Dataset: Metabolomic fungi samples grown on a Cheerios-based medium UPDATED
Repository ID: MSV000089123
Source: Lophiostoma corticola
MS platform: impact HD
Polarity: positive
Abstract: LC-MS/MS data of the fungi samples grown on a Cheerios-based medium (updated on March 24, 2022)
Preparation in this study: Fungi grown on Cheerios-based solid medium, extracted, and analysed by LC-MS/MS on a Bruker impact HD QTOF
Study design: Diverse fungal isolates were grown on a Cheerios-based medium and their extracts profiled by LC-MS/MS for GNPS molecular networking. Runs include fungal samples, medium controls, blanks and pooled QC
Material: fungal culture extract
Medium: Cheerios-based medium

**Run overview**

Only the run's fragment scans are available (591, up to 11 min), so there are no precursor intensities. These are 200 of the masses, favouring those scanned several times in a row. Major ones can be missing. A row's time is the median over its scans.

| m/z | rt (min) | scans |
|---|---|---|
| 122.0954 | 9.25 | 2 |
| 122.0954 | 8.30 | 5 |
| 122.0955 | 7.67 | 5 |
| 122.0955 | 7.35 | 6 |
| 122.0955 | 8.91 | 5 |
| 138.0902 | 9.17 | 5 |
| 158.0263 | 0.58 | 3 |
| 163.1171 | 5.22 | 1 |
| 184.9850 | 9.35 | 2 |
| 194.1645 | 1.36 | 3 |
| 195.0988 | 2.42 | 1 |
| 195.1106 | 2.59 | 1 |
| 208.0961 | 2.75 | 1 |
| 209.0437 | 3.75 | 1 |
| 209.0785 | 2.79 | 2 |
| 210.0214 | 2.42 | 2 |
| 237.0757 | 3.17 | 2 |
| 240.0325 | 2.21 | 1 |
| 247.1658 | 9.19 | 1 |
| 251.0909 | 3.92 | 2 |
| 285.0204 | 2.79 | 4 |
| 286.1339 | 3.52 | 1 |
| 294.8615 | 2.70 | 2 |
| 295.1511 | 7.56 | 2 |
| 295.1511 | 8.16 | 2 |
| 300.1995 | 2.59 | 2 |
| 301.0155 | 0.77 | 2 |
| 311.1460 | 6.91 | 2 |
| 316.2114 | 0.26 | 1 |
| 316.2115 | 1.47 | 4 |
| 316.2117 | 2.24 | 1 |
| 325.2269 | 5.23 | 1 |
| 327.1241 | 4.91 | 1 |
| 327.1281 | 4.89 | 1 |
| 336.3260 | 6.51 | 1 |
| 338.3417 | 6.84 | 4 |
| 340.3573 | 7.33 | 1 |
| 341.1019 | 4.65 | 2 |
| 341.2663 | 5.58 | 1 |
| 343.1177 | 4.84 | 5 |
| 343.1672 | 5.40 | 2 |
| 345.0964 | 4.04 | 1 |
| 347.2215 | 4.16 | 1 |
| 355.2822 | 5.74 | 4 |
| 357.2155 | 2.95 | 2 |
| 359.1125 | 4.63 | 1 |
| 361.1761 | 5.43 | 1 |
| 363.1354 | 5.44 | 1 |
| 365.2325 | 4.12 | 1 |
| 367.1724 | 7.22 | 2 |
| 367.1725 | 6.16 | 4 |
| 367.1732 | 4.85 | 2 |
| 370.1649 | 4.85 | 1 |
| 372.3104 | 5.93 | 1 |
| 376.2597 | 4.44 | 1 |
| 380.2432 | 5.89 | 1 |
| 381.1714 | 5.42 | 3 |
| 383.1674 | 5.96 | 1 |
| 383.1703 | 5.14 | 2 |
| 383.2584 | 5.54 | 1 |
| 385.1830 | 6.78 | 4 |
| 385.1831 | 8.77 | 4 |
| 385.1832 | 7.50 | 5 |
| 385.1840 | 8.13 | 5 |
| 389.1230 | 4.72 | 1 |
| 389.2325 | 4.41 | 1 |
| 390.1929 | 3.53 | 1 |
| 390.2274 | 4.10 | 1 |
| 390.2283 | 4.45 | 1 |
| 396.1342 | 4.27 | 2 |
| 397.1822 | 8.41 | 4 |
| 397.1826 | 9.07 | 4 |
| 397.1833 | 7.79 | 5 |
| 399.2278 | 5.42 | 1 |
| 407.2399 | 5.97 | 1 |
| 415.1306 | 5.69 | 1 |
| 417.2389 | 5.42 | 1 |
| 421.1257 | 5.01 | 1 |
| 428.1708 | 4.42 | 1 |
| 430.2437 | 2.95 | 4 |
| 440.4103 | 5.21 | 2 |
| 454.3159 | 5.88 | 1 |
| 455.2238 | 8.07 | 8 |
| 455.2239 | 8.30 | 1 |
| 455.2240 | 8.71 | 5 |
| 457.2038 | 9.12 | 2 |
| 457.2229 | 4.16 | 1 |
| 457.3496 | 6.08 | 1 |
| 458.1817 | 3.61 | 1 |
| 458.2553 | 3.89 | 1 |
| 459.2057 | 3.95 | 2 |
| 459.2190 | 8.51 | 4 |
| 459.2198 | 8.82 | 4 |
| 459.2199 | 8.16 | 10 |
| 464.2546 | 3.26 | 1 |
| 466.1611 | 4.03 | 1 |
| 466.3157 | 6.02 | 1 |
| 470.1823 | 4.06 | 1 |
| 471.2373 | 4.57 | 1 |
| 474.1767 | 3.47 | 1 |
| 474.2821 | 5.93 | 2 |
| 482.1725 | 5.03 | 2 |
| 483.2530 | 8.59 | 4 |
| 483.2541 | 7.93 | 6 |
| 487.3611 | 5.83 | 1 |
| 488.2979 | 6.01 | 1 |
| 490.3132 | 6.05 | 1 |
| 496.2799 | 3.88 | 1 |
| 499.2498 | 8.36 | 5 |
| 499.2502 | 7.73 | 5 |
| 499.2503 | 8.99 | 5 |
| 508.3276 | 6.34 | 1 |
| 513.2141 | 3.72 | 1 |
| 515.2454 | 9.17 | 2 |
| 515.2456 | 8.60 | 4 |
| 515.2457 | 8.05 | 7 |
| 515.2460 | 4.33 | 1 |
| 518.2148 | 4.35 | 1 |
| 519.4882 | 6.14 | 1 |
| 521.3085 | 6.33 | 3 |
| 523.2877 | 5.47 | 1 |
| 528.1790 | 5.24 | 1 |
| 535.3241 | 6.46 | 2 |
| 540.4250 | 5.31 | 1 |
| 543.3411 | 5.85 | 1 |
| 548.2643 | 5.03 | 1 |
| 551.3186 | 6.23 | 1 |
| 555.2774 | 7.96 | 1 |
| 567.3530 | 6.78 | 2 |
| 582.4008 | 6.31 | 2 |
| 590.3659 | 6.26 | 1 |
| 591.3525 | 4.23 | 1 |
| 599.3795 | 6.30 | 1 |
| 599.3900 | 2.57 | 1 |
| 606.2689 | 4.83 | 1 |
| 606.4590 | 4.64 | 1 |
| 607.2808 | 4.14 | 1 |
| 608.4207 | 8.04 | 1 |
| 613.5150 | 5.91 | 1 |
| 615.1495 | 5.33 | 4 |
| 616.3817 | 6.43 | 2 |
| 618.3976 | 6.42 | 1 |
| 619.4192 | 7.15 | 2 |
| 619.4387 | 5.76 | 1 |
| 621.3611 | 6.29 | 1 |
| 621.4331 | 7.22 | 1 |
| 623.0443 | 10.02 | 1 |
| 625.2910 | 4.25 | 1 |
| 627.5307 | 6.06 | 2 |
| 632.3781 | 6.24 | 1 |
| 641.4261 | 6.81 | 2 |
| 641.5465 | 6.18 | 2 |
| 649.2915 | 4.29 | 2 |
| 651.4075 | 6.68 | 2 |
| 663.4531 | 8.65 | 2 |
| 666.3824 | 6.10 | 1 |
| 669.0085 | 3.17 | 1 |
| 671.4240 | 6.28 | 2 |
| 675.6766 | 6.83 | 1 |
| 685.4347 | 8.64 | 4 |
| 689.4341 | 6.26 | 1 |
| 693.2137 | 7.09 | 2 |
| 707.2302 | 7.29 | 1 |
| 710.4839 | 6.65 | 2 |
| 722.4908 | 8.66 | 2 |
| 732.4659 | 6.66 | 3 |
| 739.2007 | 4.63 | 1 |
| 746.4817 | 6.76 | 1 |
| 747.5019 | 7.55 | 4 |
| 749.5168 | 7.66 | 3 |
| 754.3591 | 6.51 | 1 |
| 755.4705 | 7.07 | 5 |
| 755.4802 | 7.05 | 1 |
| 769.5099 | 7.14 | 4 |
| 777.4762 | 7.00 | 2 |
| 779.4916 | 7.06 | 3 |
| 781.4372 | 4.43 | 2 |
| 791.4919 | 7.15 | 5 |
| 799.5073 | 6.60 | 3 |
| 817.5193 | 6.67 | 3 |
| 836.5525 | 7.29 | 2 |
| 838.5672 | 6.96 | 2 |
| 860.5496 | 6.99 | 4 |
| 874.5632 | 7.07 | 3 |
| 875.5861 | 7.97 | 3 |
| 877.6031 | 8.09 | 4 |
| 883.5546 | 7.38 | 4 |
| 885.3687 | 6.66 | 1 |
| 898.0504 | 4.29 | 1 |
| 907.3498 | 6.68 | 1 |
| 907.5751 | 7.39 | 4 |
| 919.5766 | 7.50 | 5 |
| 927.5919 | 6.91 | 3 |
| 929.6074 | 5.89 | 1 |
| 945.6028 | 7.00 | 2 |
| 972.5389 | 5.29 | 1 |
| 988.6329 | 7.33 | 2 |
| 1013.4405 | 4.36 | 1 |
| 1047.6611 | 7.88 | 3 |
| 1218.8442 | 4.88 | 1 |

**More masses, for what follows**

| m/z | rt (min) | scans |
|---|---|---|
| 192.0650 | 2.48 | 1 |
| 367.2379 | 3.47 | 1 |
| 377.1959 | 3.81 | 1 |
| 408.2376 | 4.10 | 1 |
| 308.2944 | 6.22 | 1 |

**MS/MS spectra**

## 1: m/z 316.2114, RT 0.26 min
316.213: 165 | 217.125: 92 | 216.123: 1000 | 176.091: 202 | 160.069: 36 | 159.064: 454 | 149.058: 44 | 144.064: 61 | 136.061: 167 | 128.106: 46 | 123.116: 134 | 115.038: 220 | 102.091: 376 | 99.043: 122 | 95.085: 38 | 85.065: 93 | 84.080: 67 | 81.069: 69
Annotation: Tentatively COC(=O)CCC(=O)OCCN1C(C)(C)CC(O)CC1(C)C or a related isomer (C16H29NO5, [M+H]+). Estimated probability 0.52.
Ranked candidates for C16H29NO5 [M+H]+: COC(=O)CCC(=O)OCCN1C(C)(C)CC(O)CC1(C)C, p=0.37; C=C(CC(=O)OC)OOCCN1C(C)(C)CC(O)CC1(C)C, p=0.06; COC(=O)CCC(=O)OCCN1C(C)(C)CCC(O)C1(C)C, p=0.03; not listed, p=0.54
Fragment ions: 316.213 = precursor; 216.123 = C10H18NO4+; 176.091 = C7H14NO4+; 159.064 = C7H11O4+; 144.064 = C6H10NO3+; 128.106 = C7H14NO+; 123.116 = C9H15+; 115.038 = C5H7O3+; 102.091 = C5H12NO+; 99.043 = C5H7O2+; 85.065 = C5H9O+; 84.080 = C5H10N+; 81.069 = C6H9+

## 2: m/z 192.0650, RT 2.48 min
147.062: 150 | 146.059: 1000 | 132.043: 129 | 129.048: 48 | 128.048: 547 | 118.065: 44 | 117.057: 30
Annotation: [M+H]+, C10H9NO3, c1cccc2c1N=C(O)C2CC(=O)O, (2-oxo-2,3-dihydro-1H-indol-3-yl)acetic acid [level 2] Ambiguous: 2-oxo-1,2,3,4-tetrahydroquinoline-4-carboxylic acid (O=C1CC(C(=O)O)c2ccccc2N1) fits too. Belongs to Indoles and derivatives.
Fragment ions: 146.059 = C9H8NO+ loss of CH2O2; 128.048 = C9H6N+ loss of CH2O2 + H2O; 118.065 = C8H8N+ loss of C2H2O3

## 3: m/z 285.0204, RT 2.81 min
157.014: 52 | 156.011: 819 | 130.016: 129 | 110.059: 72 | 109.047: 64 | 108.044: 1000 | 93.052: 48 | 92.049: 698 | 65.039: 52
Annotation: Sulfachloropyridazine, C10H9ClN4O2S, [M+H]+, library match (level 2). SMILES Nc1ccc(S(=O)(=O)Nc2ccc(Cl)nn2)cc1.
Fragment ions: 156.011 = C6H6NO2S+; 130.016 = C4H5ClN3+; 110.059 = C6H8NO+; 108.044 = C6H6NO+; 92.049 = C6H6N+; 65.039 = C5H5+

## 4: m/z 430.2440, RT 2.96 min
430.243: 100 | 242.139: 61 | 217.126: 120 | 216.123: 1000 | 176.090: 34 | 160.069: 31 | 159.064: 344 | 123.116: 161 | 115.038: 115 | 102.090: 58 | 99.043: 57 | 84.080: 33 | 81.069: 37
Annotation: Likely COC(=O)CCC(=O)OCCN1C(C)(C)CC(OC(=O)CCC(=O)OC)CC1(C)C (C21H35NO8, [M+H]+). Estimated probability 0.78. Class: Carboxylic acids and derivatives.
Ranked candidates for C21H35NO8 [M+H]+: COC(=O)CCC(=O)OCCN1C(C)(C)CC(OC(=O)CCC(=O)OC)CC1(C)C, p=0.78; not listed, p=0.22
Fragment ions: 430.243 = precursor; 216.123 = C10H18NO4+; 159.064 = C7H11O4+; 123.116 = C9H15+; 115.038 = C5H7O3+; 102.090 = C5H12NO+; 99.043 = C5H7O2+

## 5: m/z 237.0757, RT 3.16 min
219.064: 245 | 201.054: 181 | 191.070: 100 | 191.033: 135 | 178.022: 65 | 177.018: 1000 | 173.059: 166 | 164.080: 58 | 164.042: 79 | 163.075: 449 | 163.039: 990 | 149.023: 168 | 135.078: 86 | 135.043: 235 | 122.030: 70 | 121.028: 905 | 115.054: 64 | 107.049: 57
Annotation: Tentatively Orthosporin, CC(O)Cc1cc2cc(O)cc(O)c2c(=O)o1 (C12H12O5, [M+H]+). Estimated probability 0.69. Class: Isocoumarins and derivatives.
Ranked candidates for C12H12O5 [M+H]+: Orthosporin, CC(O)Cc1cc2cc(O)cc(O)c2c(=O)o1, p=0.69; not listed, p=0.31
Fragment ions: 219.064 = C12H11O4+ loss of H2O; 201.054 = C12H9O3+ loss of 2 H2O; 191.070 = C11H11O3+ loss of CH2O2; 191.033 = C10H7O4+ loss of C2H6O; 177.018 = C9H5O4+ loss of C3H8O; 173.059 = C11H9O2+ loss of CH2O2 + H2O; 163.075 = C10H11O2+ loss of C2H2O3; 163.039 = C9H7O3+ loss of C3H6O2; 149.023 = C8H5O3+ loss of C4H8O2; 135.043 = C8H7O2+; 121.028 = C7H5O2+; 115.054 = C9H7+; 107.049 = C7H7O+

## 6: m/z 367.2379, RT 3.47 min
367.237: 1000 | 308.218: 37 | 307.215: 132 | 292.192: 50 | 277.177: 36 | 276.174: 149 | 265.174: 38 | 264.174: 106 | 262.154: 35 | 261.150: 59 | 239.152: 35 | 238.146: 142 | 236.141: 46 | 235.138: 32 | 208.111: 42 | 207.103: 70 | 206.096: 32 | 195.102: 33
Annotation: C23H30N2O2, seen as [M+H]+. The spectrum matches Fumigaclavine C, C=CC(C)(C)c1[nH]c2cccc3c2c1CC1C3C(OC(C)=O)C(C)CN1C (MSI level 2). Belongs to Alkaloids and derivatives / Ergoline and derivatives.
Fragment ions: 367.237 = precursor; 307.215 = C21H27N2+ loss of C2H4O2; 292.192 = C20H24N2+•; 276.174 = C20H22N+ loss of C3H9NO2; 264.174 = C19H22N+; 261.150 = C19H19N+•; 238.146 = C16H18N2+•; 236.141 = C17H18N+; 208.111 = C15H14N+; 207.103 = C15H13N+•; 206.096 = C15H12N+

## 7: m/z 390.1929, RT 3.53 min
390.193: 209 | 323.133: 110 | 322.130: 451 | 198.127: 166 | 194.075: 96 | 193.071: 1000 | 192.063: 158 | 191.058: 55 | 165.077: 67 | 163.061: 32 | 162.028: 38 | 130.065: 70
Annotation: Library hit: Roquefortine C; C22H23N5O2; [M+H]+; C=CC(C)(C)C12CC3C(O)=NC(=Cc4cnc[nH]4)C(=O)N3C1Nc1ccccc12. Compound class: Organoheterocyclic compounds / Indoles and derivatives.
Fragment ions: 390.193 = precursor; 322.130 = C17H16N5O2+ loss of C5H8; 198.127 = C14H16N+; 193.071 = C8H9N4O2+; 192.063 = C8H8N4O2+•; 165.077 = C7H9N4O+; 163.061 = C7H7N4O+; 162.028 = C7H4N3O2+; 130.065 = C9H8N+

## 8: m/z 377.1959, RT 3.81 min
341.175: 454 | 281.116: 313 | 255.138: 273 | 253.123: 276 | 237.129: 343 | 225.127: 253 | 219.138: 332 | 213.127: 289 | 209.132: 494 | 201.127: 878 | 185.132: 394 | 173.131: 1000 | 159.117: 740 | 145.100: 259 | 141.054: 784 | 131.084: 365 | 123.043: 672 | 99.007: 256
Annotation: Level 3: C21H28O6 | [M+H]+ | 8-hydroxy-2,7,7,11,15-pentamethyl-5,12,16-trioxapentacyclo[9.8.0.0,.0,.0,]nonadec-13(18)-ene-3,17-dione or isomer | CC1CC2=C(CC3C(C)(CCC4(O)C(C)(C)C5OC5C(=O)C34C)O2)C(=O)O1.
Fragment ions: 281.116 = C18H17O3+; 225.127 = C16H17O+; 213.127 = C15H17O+; 209.132 = C16H17+; 201.127 = C14H17O+; 185.132 = C14H17+; 173.131 = C13H17+; 159.117 = C12H15+; 141.054 = C7H9O3+; 131.084 = C10H11+; 99.007 = C4H3O3+

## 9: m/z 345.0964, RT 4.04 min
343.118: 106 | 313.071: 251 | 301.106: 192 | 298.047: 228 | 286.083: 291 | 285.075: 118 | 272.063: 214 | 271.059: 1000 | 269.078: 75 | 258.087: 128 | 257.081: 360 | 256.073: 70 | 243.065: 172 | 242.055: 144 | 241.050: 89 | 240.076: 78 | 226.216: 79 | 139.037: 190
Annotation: Likely Trypacidin, COC(=O)C1=CC(=O)C=C(OC)C12Oc1cc(C)cc(OC)c1C2=O (C18H16O7, [M+H]+). Estimated probability 0.82. Class: Benzofurans.
Ranked candidates for C18H16O7 [M+H]+: Trypacidin, COC(=O)C1=CC(=O)C=C(OC)C12Oc1cc(C)cc(OC)c1C2=O, p=0.82; not listed, p=0.18
Fragment ions: 301.106 = C17H17O5+ loss of CO2; 298.047 = C16H10O6+•; 286.083 = C16H14O5+•; 285.075 = C16H13O5+ loss of C2H4O2; 271.059 = C15H11O5+ loss of C3H6O2; 269.078 = C16H13O4+ loss of C2H4O3; 243.065 = C14H11O4+; 139.037 = C7H7O3+

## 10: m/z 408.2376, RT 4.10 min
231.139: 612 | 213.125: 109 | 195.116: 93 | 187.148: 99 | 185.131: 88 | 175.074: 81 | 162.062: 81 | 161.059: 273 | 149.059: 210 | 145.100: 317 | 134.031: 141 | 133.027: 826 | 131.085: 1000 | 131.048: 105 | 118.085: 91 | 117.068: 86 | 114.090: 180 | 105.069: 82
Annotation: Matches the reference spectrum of Berkedrimane B. Formula C22H33NO6, ion [M+H]+, structure CC(=O)NC(C(=O)OC1CCC(C)(C)C2CC=C3C(=O)OCC3(O)C12C)C(C)C. A positional isomer or stereoisomer could give the same spectrum. (Organoheterocyclic compounds > Naphthofurans).
Fragment ions: 213.125 = C15H17O+; 195.116 = C15H15+; 187.148 = C14H19+; 185.131 = C14H17+; 175.074 = C11H11O2+; 161.059 = C10H9O2+; 149.059 = C9H9O2+; 145.100 = C11H13+; 133.027 = C8H5O2+; 131.085 = C10H11+; 131.048 = C9H7O+; 118.085 = C5H12NO2+; 114.090 = C6H12NO+; 105.069 = C8H9+

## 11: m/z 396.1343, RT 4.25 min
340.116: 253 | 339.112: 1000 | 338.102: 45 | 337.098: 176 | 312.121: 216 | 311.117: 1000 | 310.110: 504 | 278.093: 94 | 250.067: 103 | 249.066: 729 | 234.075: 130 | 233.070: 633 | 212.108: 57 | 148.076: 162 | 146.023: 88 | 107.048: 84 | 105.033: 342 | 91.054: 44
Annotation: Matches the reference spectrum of 6'-methyl-3-phenylspiro[oxirane-2,7'-quinazolino[3,2-a][1,4]benzodiazepine]-5',13'-dione. Formula C24H17N3O3, ion [M+H]+, structure CN1C(=O)c2ccccc2-n2c(nc3ccccc3c2=O)C12OC2c1ccccc1. A positional isomer or stereoisomer could give the same spectrum. Compound class: Organoheterocyclic compounds / Pyrimidodiazepines.
Fragment ions: 339.112 = C22H15N2O2+ loss of C2H3NO; 311.117 = C21H15N2O+ loss of C3H3NO2; 310.110 = C21H14N2O+•; 249.066 = C15H9N2O2+; 233.070 = C15H9N2O+; 148.076 = C9H10NO+; 107.048 = C7H7O+; 105.033 = C7H5O+ benzoyl; 91.054 = C7H7+ benzyl/tropylium

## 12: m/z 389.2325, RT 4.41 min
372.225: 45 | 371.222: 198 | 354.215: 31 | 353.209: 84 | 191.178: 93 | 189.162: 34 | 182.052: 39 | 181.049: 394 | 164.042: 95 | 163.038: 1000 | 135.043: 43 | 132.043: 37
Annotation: Tentatively Mer-NF5003E, CC1CCC2C(C)(C)C(O)CCC2(C)C12Cc1c(O)cc(CO)c(C=O)c1O2 or a related isomer (C23H32O5, [M+H]+). Estimated probability 0.62.
Ranked candidates for C23H32O5 [M+H]+: Mer-NF5003E, CC1CCC2C(C)(C)C(O)CCC2(C)C12Cc1c(O)cc(CO)c(C=O)c1O2, p=0.36; Myrothecisin D, CC1CCC2C(=CCC(O)C2(C)C)C1(C)Cc1c(O)cc(CO)c(C=O)c1O, p=0.19; CC1CCC2C(C)(C)C(O)CCC2(C)C12Cc1c(cc(CO)c(C=O)c1O)O2, p=0.13; not listed, p=0.32
Fragment ions: 353.209 = C23H29O3+ loss of 2 H2O; 191.178 = C14H23+; 181.049 = C9H9O4+; 163.038 = C9H7O3+; 135.043 = C8H7O2+

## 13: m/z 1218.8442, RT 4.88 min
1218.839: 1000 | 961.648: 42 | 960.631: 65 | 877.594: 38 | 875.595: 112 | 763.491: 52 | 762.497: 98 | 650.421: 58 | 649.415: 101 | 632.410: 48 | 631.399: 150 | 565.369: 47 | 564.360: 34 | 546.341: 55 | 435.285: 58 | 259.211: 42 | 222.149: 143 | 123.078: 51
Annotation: Tentatively Leucinostatin A, CCC(=O)CC(O)CC(C)CC(NC(=O)C1CC(C)CN1C(=O)C=CC(C)CC)C(=O)NC(C(=O)NC(C)(C)C(=O)NC(CC(C)C)C(=O)NC(CC(C)C)C(=O)NC(C)(C)C(=O)NC(C)(C)C(=O)NCCC(=O)NC(C)CN(C)C)C(O)C(C)C or a related isomer (C62H111N11O13, [M+H]+). Estimated probability 0.69. Class: Peptidomimetics.
Fragment ions: 1218.839 = precursor; 961.648 = C46H89N8O13+; 259.211 = C12H27N4O2+; 123.078 = C6H9N3+•

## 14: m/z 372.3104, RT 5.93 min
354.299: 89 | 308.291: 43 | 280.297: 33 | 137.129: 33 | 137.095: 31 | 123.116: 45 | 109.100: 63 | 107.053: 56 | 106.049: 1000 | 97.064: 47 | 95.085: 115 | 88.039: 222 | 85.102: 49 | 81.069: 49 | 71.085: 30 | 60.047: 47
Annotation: Ser-C18:0, C21H41NO4, [M+H]+, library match (level 2). SMILES CCCCCCCCCCCCCCCCCC(=O)NC(CO)C(=O)O The spectrum does not place double bonds or branches.
Fragment ions: 354.299 = C21H40NO3+ loss of H2O; 280.297 = C19H38N+ loss of C2H4O4; 123.116 = C9H15+; 109.100 = C8H13+; 106.049 = C3H8NO3+; 95.085 = C7H11+; 88.039 = C3H6NO2+; 81.069 = C6H9+

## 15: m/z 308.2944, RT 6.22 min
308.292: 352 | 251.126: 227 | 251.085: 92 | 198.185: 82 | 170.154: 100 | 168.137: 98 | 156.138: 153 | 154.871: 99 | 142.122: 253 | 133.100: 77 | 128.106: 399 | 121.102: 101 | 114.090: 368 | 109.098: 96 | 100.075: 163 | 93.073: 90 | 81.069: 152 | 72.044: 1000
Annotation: A weak lead: FA 18:2 amide of dimethylamine, C20H37NO, [M+H]+. Estimated probability 0.57.
Fragment ions: 308.292 = precursor; 170.154 = C10H20NO+; 168.137 = C10H18NO+; 156.138 = C9H18NO+; 142.122 = C8H16NO+; 133.100 = C10H13+; 128.106 = C7H14NO+; 114.090 = C6H12NO+; 100.075 = C5H10NO+; 81.069 = C6H9+; 72.044 = C3H6NO+

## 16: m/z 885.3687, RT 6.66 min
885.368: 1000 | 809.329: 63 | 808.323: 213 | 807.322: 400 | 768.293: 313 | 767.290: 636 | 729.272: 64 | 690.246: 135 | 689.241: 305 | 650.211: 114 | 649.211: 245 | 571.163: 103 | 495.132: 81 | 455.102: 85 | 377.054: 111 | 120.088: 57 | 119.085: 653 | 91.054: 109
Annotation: Tentatively CC(C)(c1ccccc1)c1ccc(OP2(=O)OCC3(CO2)COP(=O)(Oc2ccc(C(C)(C)c4ccccc4)cc2C(C)(C)c2ccccc2)OC3)c(C(C)(C)c2ccccc2)c1 (C53H58O8P2, [M+H]+). Estimated probability 0.55.
Ranked candidates for C53H58O8P2 [M+H]+: CC(C)(c1ccccc1)c1ccc(OP2(=O)OCC3(CO2)COP(=O)(Oc2ccc(C(C)(C)c4ccccc4)cc2C(C)(C)c2ccccc2)OC3)c(C(C)(C)c2ccccc2)c1, p=0.55; not listed, p=0.45
Fragment ions: 885.368 = precursor; 808.323 = C47H54O8P2+•; 767.290 = C51H44O5P+; 729.272 = C41H47O8P2+; 650.211 = C42H36O3P2+•; 377.054 = C14H19O8P2+; 119.085 = C9H11+; 91.054 = C7H7+

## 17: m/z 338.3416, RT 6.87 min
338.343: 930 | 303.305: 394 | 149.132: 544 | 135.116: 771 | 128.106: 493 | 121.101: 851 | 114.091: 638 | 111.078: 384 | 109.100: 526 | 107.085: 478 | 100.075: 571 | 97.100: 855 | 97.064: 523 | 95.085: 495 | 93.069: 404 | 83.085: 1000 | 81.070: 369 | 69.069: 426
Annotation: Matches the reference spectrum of FA 22:1 amide: C22H43NO, ion [M+H]+. Double-bond position and branching are not determined. (fatty acid amide).
Fragment ions: 338.343 = precursor; 149.132 = C11H17+; 135.116 = C10H15+; 128.106 = C7H14NO+; 121.101 = C9H13+; 114.091 = C6H12NO+; 109.100 = C8H13+; 107.085 = C8H11+; 100.075 = C5H10NO+; 97.100 = C7H13+; 97.064 = C6H9O+; 95.085 = C7H11+; 93.069 = C7H9+; 83.085 = C6H11+; 81.070 = C6H9+; 69.069 = C5H9+

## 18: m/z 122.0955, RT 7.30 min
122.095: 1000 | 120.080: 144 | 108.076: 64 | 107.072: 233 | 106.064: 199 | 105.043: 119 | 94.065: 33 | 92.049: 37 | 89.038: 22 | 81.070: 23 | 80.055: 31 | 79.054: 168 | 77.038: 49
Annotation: C8H12N+; most likely C8H11N as [M+H]+. No structure assigned. Estimated probability 0.89.
Ranked candidates for C8H11N [M+H]+: 2,4,6-Trimethylpyridine, Cc1cc(C)nc(C)c1, p=0.21; 3,5-Xylidine, Cc1cc(C)cc(N)c1, p=0.04; 2,3-Xylidine, Cc1cccc(N)c1C, p=0.03; 2,4-Dimethylaniline, Cc1ccc(N)c(C)c1, p=0.03; not listed, p=0.69
Fragment ions: 122.095 = precursor; 107.072 = C7H9N+•; 106.064 = C7H8N+ loss of CH4; 94.065 = C6H8N+ loss of C2H4; 92.049 = C6H6N+ loss of C2H6; 81.070 = C6H9+ loss of C2H3N; 79.054 = C6H7+ loss of C2H5N; 77.038 = C6H5+ loss of C2H7N

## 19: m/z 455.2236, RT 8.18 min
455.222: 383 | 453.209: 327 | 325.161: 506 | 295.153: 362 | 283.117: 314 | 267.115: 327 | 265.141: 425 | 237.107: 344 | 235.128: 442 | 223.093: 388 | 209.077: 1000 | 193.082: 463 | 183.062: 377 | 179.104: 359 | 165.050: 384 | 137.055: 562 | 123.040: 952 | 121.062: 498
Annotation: C21H36NaO9+; most likely C21H36O9 as [M+Na]+. No structure assigned. Estimated probability 0.88.
Fragment ions: 455.222 = precursor; 325.161 = C15H26NaO6+; 295.153 = C16H23O5+; 283.117 = C14H19O6+; 265.141 = C13H22NaO4+; 223.093 = C10H16NaO4+; 209.077 = C9H14NaO4+; 193.082 = C9H14NaO3+; 183.062 = C7H12NaO4+; 179.104 = C9H16NaO2+; 121.062 = C6H10NaO+

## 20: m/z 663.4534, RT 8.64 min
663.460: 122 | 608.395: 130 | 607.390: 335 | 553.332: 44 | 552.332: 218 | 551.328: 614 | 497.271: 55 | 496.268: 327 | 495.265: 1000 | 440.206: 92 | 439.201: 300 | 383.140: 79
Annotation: Neutral formula C42H63O4P ([M+H]+); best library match Tris(2,4-di-tert-butylphenyl)phosphate, SMILES CC(C)(C)c1ccc(OP(=O)(Oc2ccc(C(C)(C)C)cc2C(C)(C)C)Oc2ccc(C(C)(C)C)cc2C(C)(C)C)c(C(C)(C)C)c1.
Fragment ions: 607.390 = C38H56O4P+ loss of C4H8; 551.328 = C34H48O4P+; 495.265 = C30H40O4P+; 439.201 = C26H32O4P+; 383.140 = C22H24O4P+

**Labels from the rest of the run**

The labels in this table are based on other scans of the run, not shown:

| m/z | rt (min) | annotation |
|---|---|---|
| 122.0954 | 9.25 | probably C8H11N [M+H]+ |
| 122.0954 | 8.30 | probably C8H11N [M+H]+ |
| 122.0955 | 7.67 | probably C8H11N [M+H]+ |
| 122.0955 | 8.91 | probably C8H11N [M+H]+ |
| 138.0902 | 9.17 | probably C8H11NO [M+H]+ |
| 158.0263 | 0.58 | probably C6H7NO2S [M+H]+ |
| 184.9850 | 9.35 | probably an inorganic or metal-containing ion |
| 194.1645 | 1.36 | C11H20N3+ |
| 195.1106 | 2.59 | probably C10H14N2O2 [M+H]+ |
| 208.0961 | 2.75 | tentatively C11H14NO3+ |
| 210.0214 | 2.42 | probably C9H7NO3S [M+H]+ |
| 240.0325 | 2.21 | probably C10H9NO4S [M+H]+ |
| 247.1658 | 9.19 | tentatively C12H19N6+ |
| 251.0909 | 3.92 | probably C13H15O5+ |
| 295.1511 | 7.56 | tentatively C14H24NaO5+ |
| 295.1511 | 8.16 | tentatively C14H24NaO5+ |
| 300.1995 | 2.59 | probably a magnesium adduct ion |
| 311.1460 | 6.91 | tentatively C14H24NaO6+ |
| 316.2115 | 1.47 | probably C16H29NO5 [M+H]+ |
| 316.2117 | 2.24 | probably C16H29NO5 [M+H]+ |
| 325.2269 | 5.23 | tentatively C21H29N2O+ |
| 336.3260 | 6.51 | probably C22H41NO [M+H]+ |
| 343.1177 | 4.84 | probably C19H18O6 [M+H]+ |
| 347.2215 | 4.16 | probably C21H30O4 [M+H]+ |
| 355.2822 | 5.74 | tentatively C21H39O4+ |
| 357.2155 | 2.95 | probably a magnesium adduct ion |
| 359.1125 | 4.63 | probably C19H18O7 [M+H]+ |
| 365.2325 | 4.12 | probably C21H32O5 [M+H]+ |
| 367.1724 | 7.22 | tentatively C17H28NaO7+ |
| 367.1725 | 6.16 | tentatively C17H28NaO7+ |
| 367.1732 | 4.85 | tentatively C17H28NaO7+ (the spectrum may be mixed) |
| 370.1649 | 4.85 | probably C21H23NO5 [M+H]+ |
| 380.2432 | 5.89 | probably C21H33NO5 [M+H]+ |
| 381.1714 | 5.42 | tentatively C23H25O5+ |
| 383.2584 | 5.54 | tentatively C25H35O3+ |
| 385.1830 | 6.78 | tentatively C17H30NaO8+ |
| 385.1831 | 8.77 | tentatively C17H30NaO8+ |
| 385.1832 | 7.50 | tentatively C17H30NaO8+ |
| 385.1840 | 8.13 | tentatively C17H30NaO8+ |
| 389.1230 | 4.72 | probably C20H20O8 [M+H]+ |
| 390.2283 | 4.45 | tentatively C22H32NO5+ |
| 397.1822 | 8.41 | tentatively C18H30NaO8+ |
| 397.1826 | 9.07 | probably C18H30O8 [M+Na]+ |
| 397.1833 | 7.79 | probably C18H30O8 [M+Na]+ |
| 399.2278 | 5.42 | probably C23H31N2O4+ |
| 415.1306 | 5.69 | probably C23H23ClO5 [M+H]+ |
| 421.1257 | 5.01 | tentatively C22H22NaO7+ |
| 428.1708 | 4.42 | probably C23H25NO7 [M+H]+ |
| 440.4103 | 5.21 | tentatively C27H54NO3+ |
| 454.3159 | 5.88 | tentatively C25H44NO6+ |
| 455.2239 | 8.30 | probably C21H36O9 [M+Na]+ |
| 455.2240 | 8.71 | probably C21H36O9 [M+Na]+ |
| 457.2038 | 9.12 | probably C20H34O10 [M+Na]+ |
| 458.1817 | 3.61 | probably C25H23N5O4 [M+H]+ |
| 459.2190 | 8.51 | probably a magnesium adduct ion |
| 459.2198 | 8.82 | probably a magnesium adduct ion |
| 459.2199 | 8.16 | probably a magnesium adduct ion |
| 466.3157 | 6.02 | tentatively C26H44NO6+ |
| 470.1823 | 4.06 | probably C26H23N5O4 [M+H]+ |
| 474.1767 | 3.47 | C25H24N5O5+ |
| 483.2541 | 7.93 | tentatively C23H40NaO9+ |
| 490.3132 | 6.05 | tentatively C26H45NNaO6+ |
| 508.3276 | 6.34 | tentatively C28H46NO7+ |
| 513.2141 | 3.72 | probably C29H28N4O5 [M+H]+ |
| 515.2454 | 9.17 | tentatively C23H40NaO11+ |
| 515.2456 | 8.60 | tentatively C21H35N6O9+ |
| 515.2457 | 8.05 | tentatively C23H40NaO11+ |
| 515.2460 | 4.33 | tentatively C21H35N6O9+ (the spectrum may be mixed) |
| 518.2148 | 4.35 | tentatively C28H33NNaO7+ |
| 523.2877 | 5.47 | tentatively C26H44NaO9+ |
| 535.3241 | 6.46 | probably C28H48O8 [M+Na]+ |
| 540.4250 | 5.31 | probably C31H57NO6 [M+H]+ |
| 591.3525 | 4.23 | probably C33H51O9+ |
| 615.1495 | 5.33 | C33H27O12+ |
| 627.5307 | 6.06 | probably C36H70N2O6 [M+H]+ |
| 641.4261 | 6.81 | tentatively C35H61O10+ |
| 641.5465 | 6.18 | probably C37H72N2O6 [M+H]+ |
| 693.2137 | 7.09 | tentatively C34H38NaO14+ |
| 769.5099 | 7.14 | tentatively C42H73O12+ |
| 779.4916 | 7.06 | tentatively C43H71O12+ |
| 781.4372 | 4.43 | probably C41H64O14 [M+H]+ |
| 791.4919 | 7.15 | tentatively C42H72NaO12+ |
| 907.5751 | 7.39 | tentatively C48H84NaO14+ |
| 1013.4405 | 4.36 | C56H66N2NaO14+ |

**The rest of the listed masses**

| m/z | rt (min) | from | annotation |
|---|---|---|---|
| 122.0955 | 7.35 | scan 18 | probably C8H11N [M+H]+ |
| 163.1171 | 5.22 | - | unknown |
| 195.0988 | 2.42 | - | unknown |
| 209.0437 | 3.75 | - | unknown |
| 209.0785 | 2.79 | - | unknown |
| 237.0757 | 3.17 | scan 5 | tentatively Orthosporin, C12H12O5 [M+H]+ |
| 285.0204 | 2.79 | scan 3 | putatively Sulfachloropyridazine, C10H9ClN4O2S [M+H]+, often an added standard |
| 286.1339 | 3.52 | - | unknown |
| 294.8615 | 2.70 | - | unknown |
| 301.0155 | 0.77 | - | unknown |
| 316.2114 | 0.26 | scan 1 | tentatively COC(=O)CCC(=O)OCCN1C(C)(C)CC(O)CC1(C)C or an isomer, C16H29NO5 [M+H]+, usually a lab contaminant |
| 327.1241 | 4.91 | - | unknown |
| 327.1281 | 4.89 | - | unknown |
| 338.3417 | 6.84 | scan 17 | putatively FA 22:1 amide, C22H43NO [M+H]+, usually a lab contaminant |
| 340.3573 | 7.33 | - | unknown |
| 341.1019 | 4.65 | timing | probably [M+H-H2O]+ of the molecule that gives 359.1125 (C19H18O7) |
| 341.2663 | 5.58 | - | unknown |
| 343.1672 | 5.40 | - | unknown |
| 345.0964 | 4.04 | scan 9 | likely Trypacidin, C18H16O7 [M+H]+ |
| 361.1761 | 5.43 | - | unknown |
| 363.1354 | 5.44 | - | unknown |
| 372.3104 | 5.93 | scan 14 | putatively Ser-C18:0 or an isomer, C21H41NO4 [M+H]+ |
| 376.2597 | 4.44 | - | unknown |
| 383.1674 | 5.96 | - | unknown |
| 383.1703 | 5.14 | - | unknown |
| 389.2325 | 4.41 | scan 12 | tentatively Mer-NF5003E or an isomer, C23H32O5 [M+H]+ |
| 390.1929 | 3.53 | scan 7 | putatively Roquefortine C, C22H23N5O2 [M+H]+ |
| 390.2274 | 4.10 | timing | probably [M+H-H2O]+ of the molecule that gives 408.2376 (putatively Berkedrimane B) |
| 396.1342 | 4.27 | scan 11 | putatively 6'-methyl-3-phenylspiro[oxirane-2,7'-quinazolino[3,2-a][1,4]benzodiazepine]-5',13'-dione, C24H17N3O3 [M+H]+ |
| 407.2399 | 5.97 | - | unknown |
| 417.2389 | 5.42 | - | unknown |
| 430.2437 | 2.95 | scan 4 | likely COC(=O)CCC(=O)OCCN1C(C)(C)CC(OC(=O)CCC(=O)OC)CC1(C)C, C21H35NO8 [M+H]+, usually a lab contaminant |
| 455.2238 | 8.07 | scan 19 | probably C21H36O9 [M+Na]+ |
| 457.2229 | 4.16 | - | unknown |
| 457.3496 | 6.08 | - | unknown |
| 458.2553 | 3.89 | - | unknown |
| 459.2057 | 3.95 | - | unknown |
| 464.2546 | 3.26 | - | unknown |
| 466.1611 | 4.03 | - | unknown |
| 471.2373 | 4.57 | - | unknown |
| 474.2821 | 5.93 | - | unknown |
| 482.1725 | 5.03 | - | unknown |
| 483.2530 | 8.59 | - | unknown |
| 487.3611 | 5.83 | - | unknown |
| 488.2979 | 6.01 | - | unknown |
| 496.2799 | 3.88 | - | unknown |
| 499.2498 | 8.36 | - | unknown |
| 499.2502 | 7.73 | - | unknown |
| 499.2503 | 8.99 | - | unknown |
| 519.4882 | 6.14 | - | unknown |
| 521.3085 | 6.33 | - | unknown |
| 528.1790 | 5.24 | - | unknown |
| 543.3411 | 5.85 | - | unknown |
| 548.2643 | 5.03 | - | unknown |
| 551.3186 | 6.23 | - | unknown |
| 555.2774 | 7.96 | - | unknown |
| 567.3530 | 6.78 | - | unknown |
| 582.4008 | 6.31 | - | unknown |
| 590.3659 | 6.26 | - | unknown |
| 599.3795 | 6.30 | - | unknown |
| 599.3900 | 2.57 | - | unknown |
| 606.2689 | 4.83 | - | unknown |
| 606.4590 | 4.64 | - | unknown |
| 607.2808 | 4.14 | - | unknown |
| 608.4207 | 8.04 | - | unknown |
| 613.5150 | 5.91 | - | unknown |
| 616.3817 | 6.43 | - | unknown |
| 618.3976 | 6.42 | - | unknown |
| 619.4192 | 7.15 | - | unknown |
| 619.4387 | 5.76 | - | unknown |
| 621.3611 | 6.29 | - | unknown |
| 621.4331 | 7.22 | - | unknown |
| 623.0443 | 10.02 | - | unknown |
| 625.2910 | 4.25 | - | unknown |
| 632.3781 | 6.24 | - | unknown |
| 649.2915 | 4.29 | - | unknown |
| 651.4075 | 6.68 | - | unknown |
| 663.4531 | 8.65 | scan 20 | putatively Tris(2,4-di-tert-butylphenyl)phosphate, C42H63O4P [M+H]+, usually a lab contaminant |
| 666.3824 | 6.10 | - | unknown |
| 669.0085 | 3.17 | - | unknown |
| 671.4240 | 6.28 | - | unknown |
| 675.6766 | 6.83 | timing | probably [2M+H]+ of the molecule that gives 338.3417 (putatively FA 22:1 amide), usually a lab contaminant |
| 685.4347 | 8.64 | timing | probably [M+Na]+ of the molecule that gives 663.4531 (putatively Tris(2,4-di-tert-butylphenyl)phosphate), usually a lab contaminant |
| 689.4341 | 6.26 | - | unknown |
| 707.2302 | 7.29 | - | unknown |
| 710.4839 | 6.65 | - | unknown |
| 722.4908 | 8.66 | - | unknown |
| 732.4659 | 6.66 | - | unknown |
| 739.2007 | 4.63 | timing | probably [2M+Na]+ of the molecule that gives 359.1125 (C19H18O7) |
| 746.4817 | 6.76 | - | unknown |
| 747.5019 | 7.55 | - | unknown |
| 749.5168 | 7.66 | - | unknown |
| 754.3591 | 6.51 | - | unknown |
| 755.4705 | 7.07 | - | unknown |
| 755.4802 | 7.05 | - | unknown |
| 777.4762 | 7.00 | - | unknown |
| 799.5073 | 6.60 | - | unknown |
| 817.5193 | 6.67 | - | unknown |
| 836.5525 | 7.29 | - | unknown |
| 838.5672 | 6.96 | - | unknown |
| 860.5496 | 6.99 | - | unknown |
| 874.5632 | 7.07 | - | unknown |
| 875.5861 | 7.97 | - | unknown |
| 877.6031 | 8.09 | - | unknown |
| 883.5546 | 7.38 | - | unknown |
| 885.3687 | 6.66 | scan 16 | tentatively CC(C)(c1ccccc1)c1ccc(OP2(=O)OCC3(CO2)COP(=O)(Oc2ccc(C(C)(C)c4ccccc4)cc2C(C)(C)c2ccccc2)OC3)c(C(C)(C)c2ccccc2)c1, C53H58O8P2 [M+H]+, usually a lab contaminant |
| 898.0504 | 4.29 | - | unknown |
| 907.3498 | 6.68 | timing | probably [M+Na]+ of the molecule that gives 885.3687 (C53H58O8P2), usually a lab contaminant |
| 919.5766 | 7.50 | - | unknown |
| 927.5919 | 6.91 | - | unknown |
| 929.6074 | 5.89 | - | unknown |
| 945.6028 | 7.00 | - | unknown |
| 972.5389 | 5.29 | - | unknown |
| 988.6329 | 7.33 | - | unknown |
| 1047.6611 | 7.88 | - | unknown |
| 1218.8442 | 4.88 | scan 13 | tentatively Leucinostatin A or an isomer, C62H111N11O13 [M+H]+ |
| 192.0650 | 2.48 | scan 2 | putatively (2-oxo-2,3-dihydro-1H-indol-3-yl)acetic acid or an isomer, C10H9NO3 [M+H]+ |
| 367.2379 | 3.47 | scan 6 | putatively Fumigaclavine C, C23H30N2O2 [M+H]+ |
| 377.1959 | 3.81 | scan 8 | tentatively 8-hydroxy-2,7,7,11,15-pentamethyl-5,12,16-trioxapentacyclo[9.8.0.0,.0,.0,]nonadec-13(18)-ene-3,17-dione or an isomer, C21H28O6 [M+H]+ |
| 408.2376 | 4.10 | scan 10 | putatively Berkedrimane B, C22H33NO6 [M+H]+ |
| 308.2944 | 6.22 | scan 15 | tentatively FA 18:2 amide of dimethylamine, C20H37NO [M+H]+ |

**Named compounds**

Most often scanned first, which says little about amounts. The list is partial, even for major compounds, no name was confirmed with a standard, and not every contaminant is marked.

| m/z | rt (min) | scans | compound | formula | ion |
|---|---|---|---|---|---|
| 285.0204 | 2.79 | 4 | putatively Sulfachloropyridazine, often an added standard | C10H9ClN4O2S | [M+H]+ |
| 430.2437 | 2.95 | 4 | likely COC(=O)CCC(=O)OCCN1C(C)(C)CC(OC(=O)CCC(=O)OC)CC1(C)C, usually a lab contaminant | C21H35NO8 | [M+H]+ |
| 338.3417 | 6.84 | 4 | putatively FA 22:1 amide, usually a lab contaminant | C22H43NO | [M+H]+ |
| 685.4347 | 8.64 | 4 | putatively Tris(2,4-di-tert-butylphenyl)phosphate, usually a lab contaminant | C42H63O4P | probably [M+Na]+ |
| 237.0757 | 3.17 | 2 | tentatively Orthosporin | C12H12O5 | [M+H]+ |
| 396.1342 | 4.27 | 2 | putatively 6'-methyl-3-phenylspiro[oxirane-2,7'-quinazolino[3,2-a][1,4]benzodiazepine]-5',13'-dione | C24H17N3O3 | [M+H]+ |
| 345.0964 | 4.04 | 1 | likely Trypacidin | C18H16O7 | [M+H]+ |
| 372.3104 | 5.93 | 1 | putatively Ser-C18:0 or an isomer | C21H41NO4 | [M+H]+ |
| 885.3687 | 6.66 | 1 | tentatively CC(C)(c1ccccc1)c1ccc(OP2(=O)OCC3(CO2)COP(=O)(Oc2ccc(C(C)(C)c4ccccc4)cc2C(C)(C)c2ccccc2)OC3)c(C(C)(C)c2ccccc2)c1, usually a lab contaminant | C53H58O8P2 | [M+H]+ |
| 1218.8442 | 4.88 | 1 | tentatively Leucinostatin A or an isomer | C62H111N11O13 | [M+H]+ |
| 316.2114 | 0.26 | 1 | tentatively COC(=O)CCC(=O)OCCN1C(C)(C)CC(O)CC1(C)C or an isomer, usually a lab contaminant | C16H29NO5 | [M+H]+ |
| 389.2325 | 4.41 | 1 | tentatively Mer-NF5003E or an isomer | C23H32O5 | [M+H]+ |
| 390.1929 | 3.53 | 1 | putatively Roquefortine C | C22H23N5O2 | [M+H]+ |
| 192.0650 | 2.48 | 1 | putatively (2-oxo-2,3-dihydro-1H-indol-3-yl)acetic acid or an isomer | C10H9NO3 | [M+H]+ |
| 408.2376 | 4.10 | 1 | putatively Berkedrimane B | C22H33NO6 | [M+H]+ |
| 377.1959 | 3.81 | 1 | tentatively 8-hydroxy-2,7,7,11,15-pentamethyl-5,12,16-trioxapentacyclo[9.8.0.0,.0,.0,]nonadec-13(18)-ene-3,17-dione or an isomer | C21H28O6 | [M+H]+ |
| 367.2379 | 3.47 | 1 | putatively Fumigaclavine C | C23H30N2O2 | [M+H]+ |
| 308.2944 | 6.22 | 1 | tentatively FA 18:2 amide of dimethylamine | C20H37NO | [M+H]+ |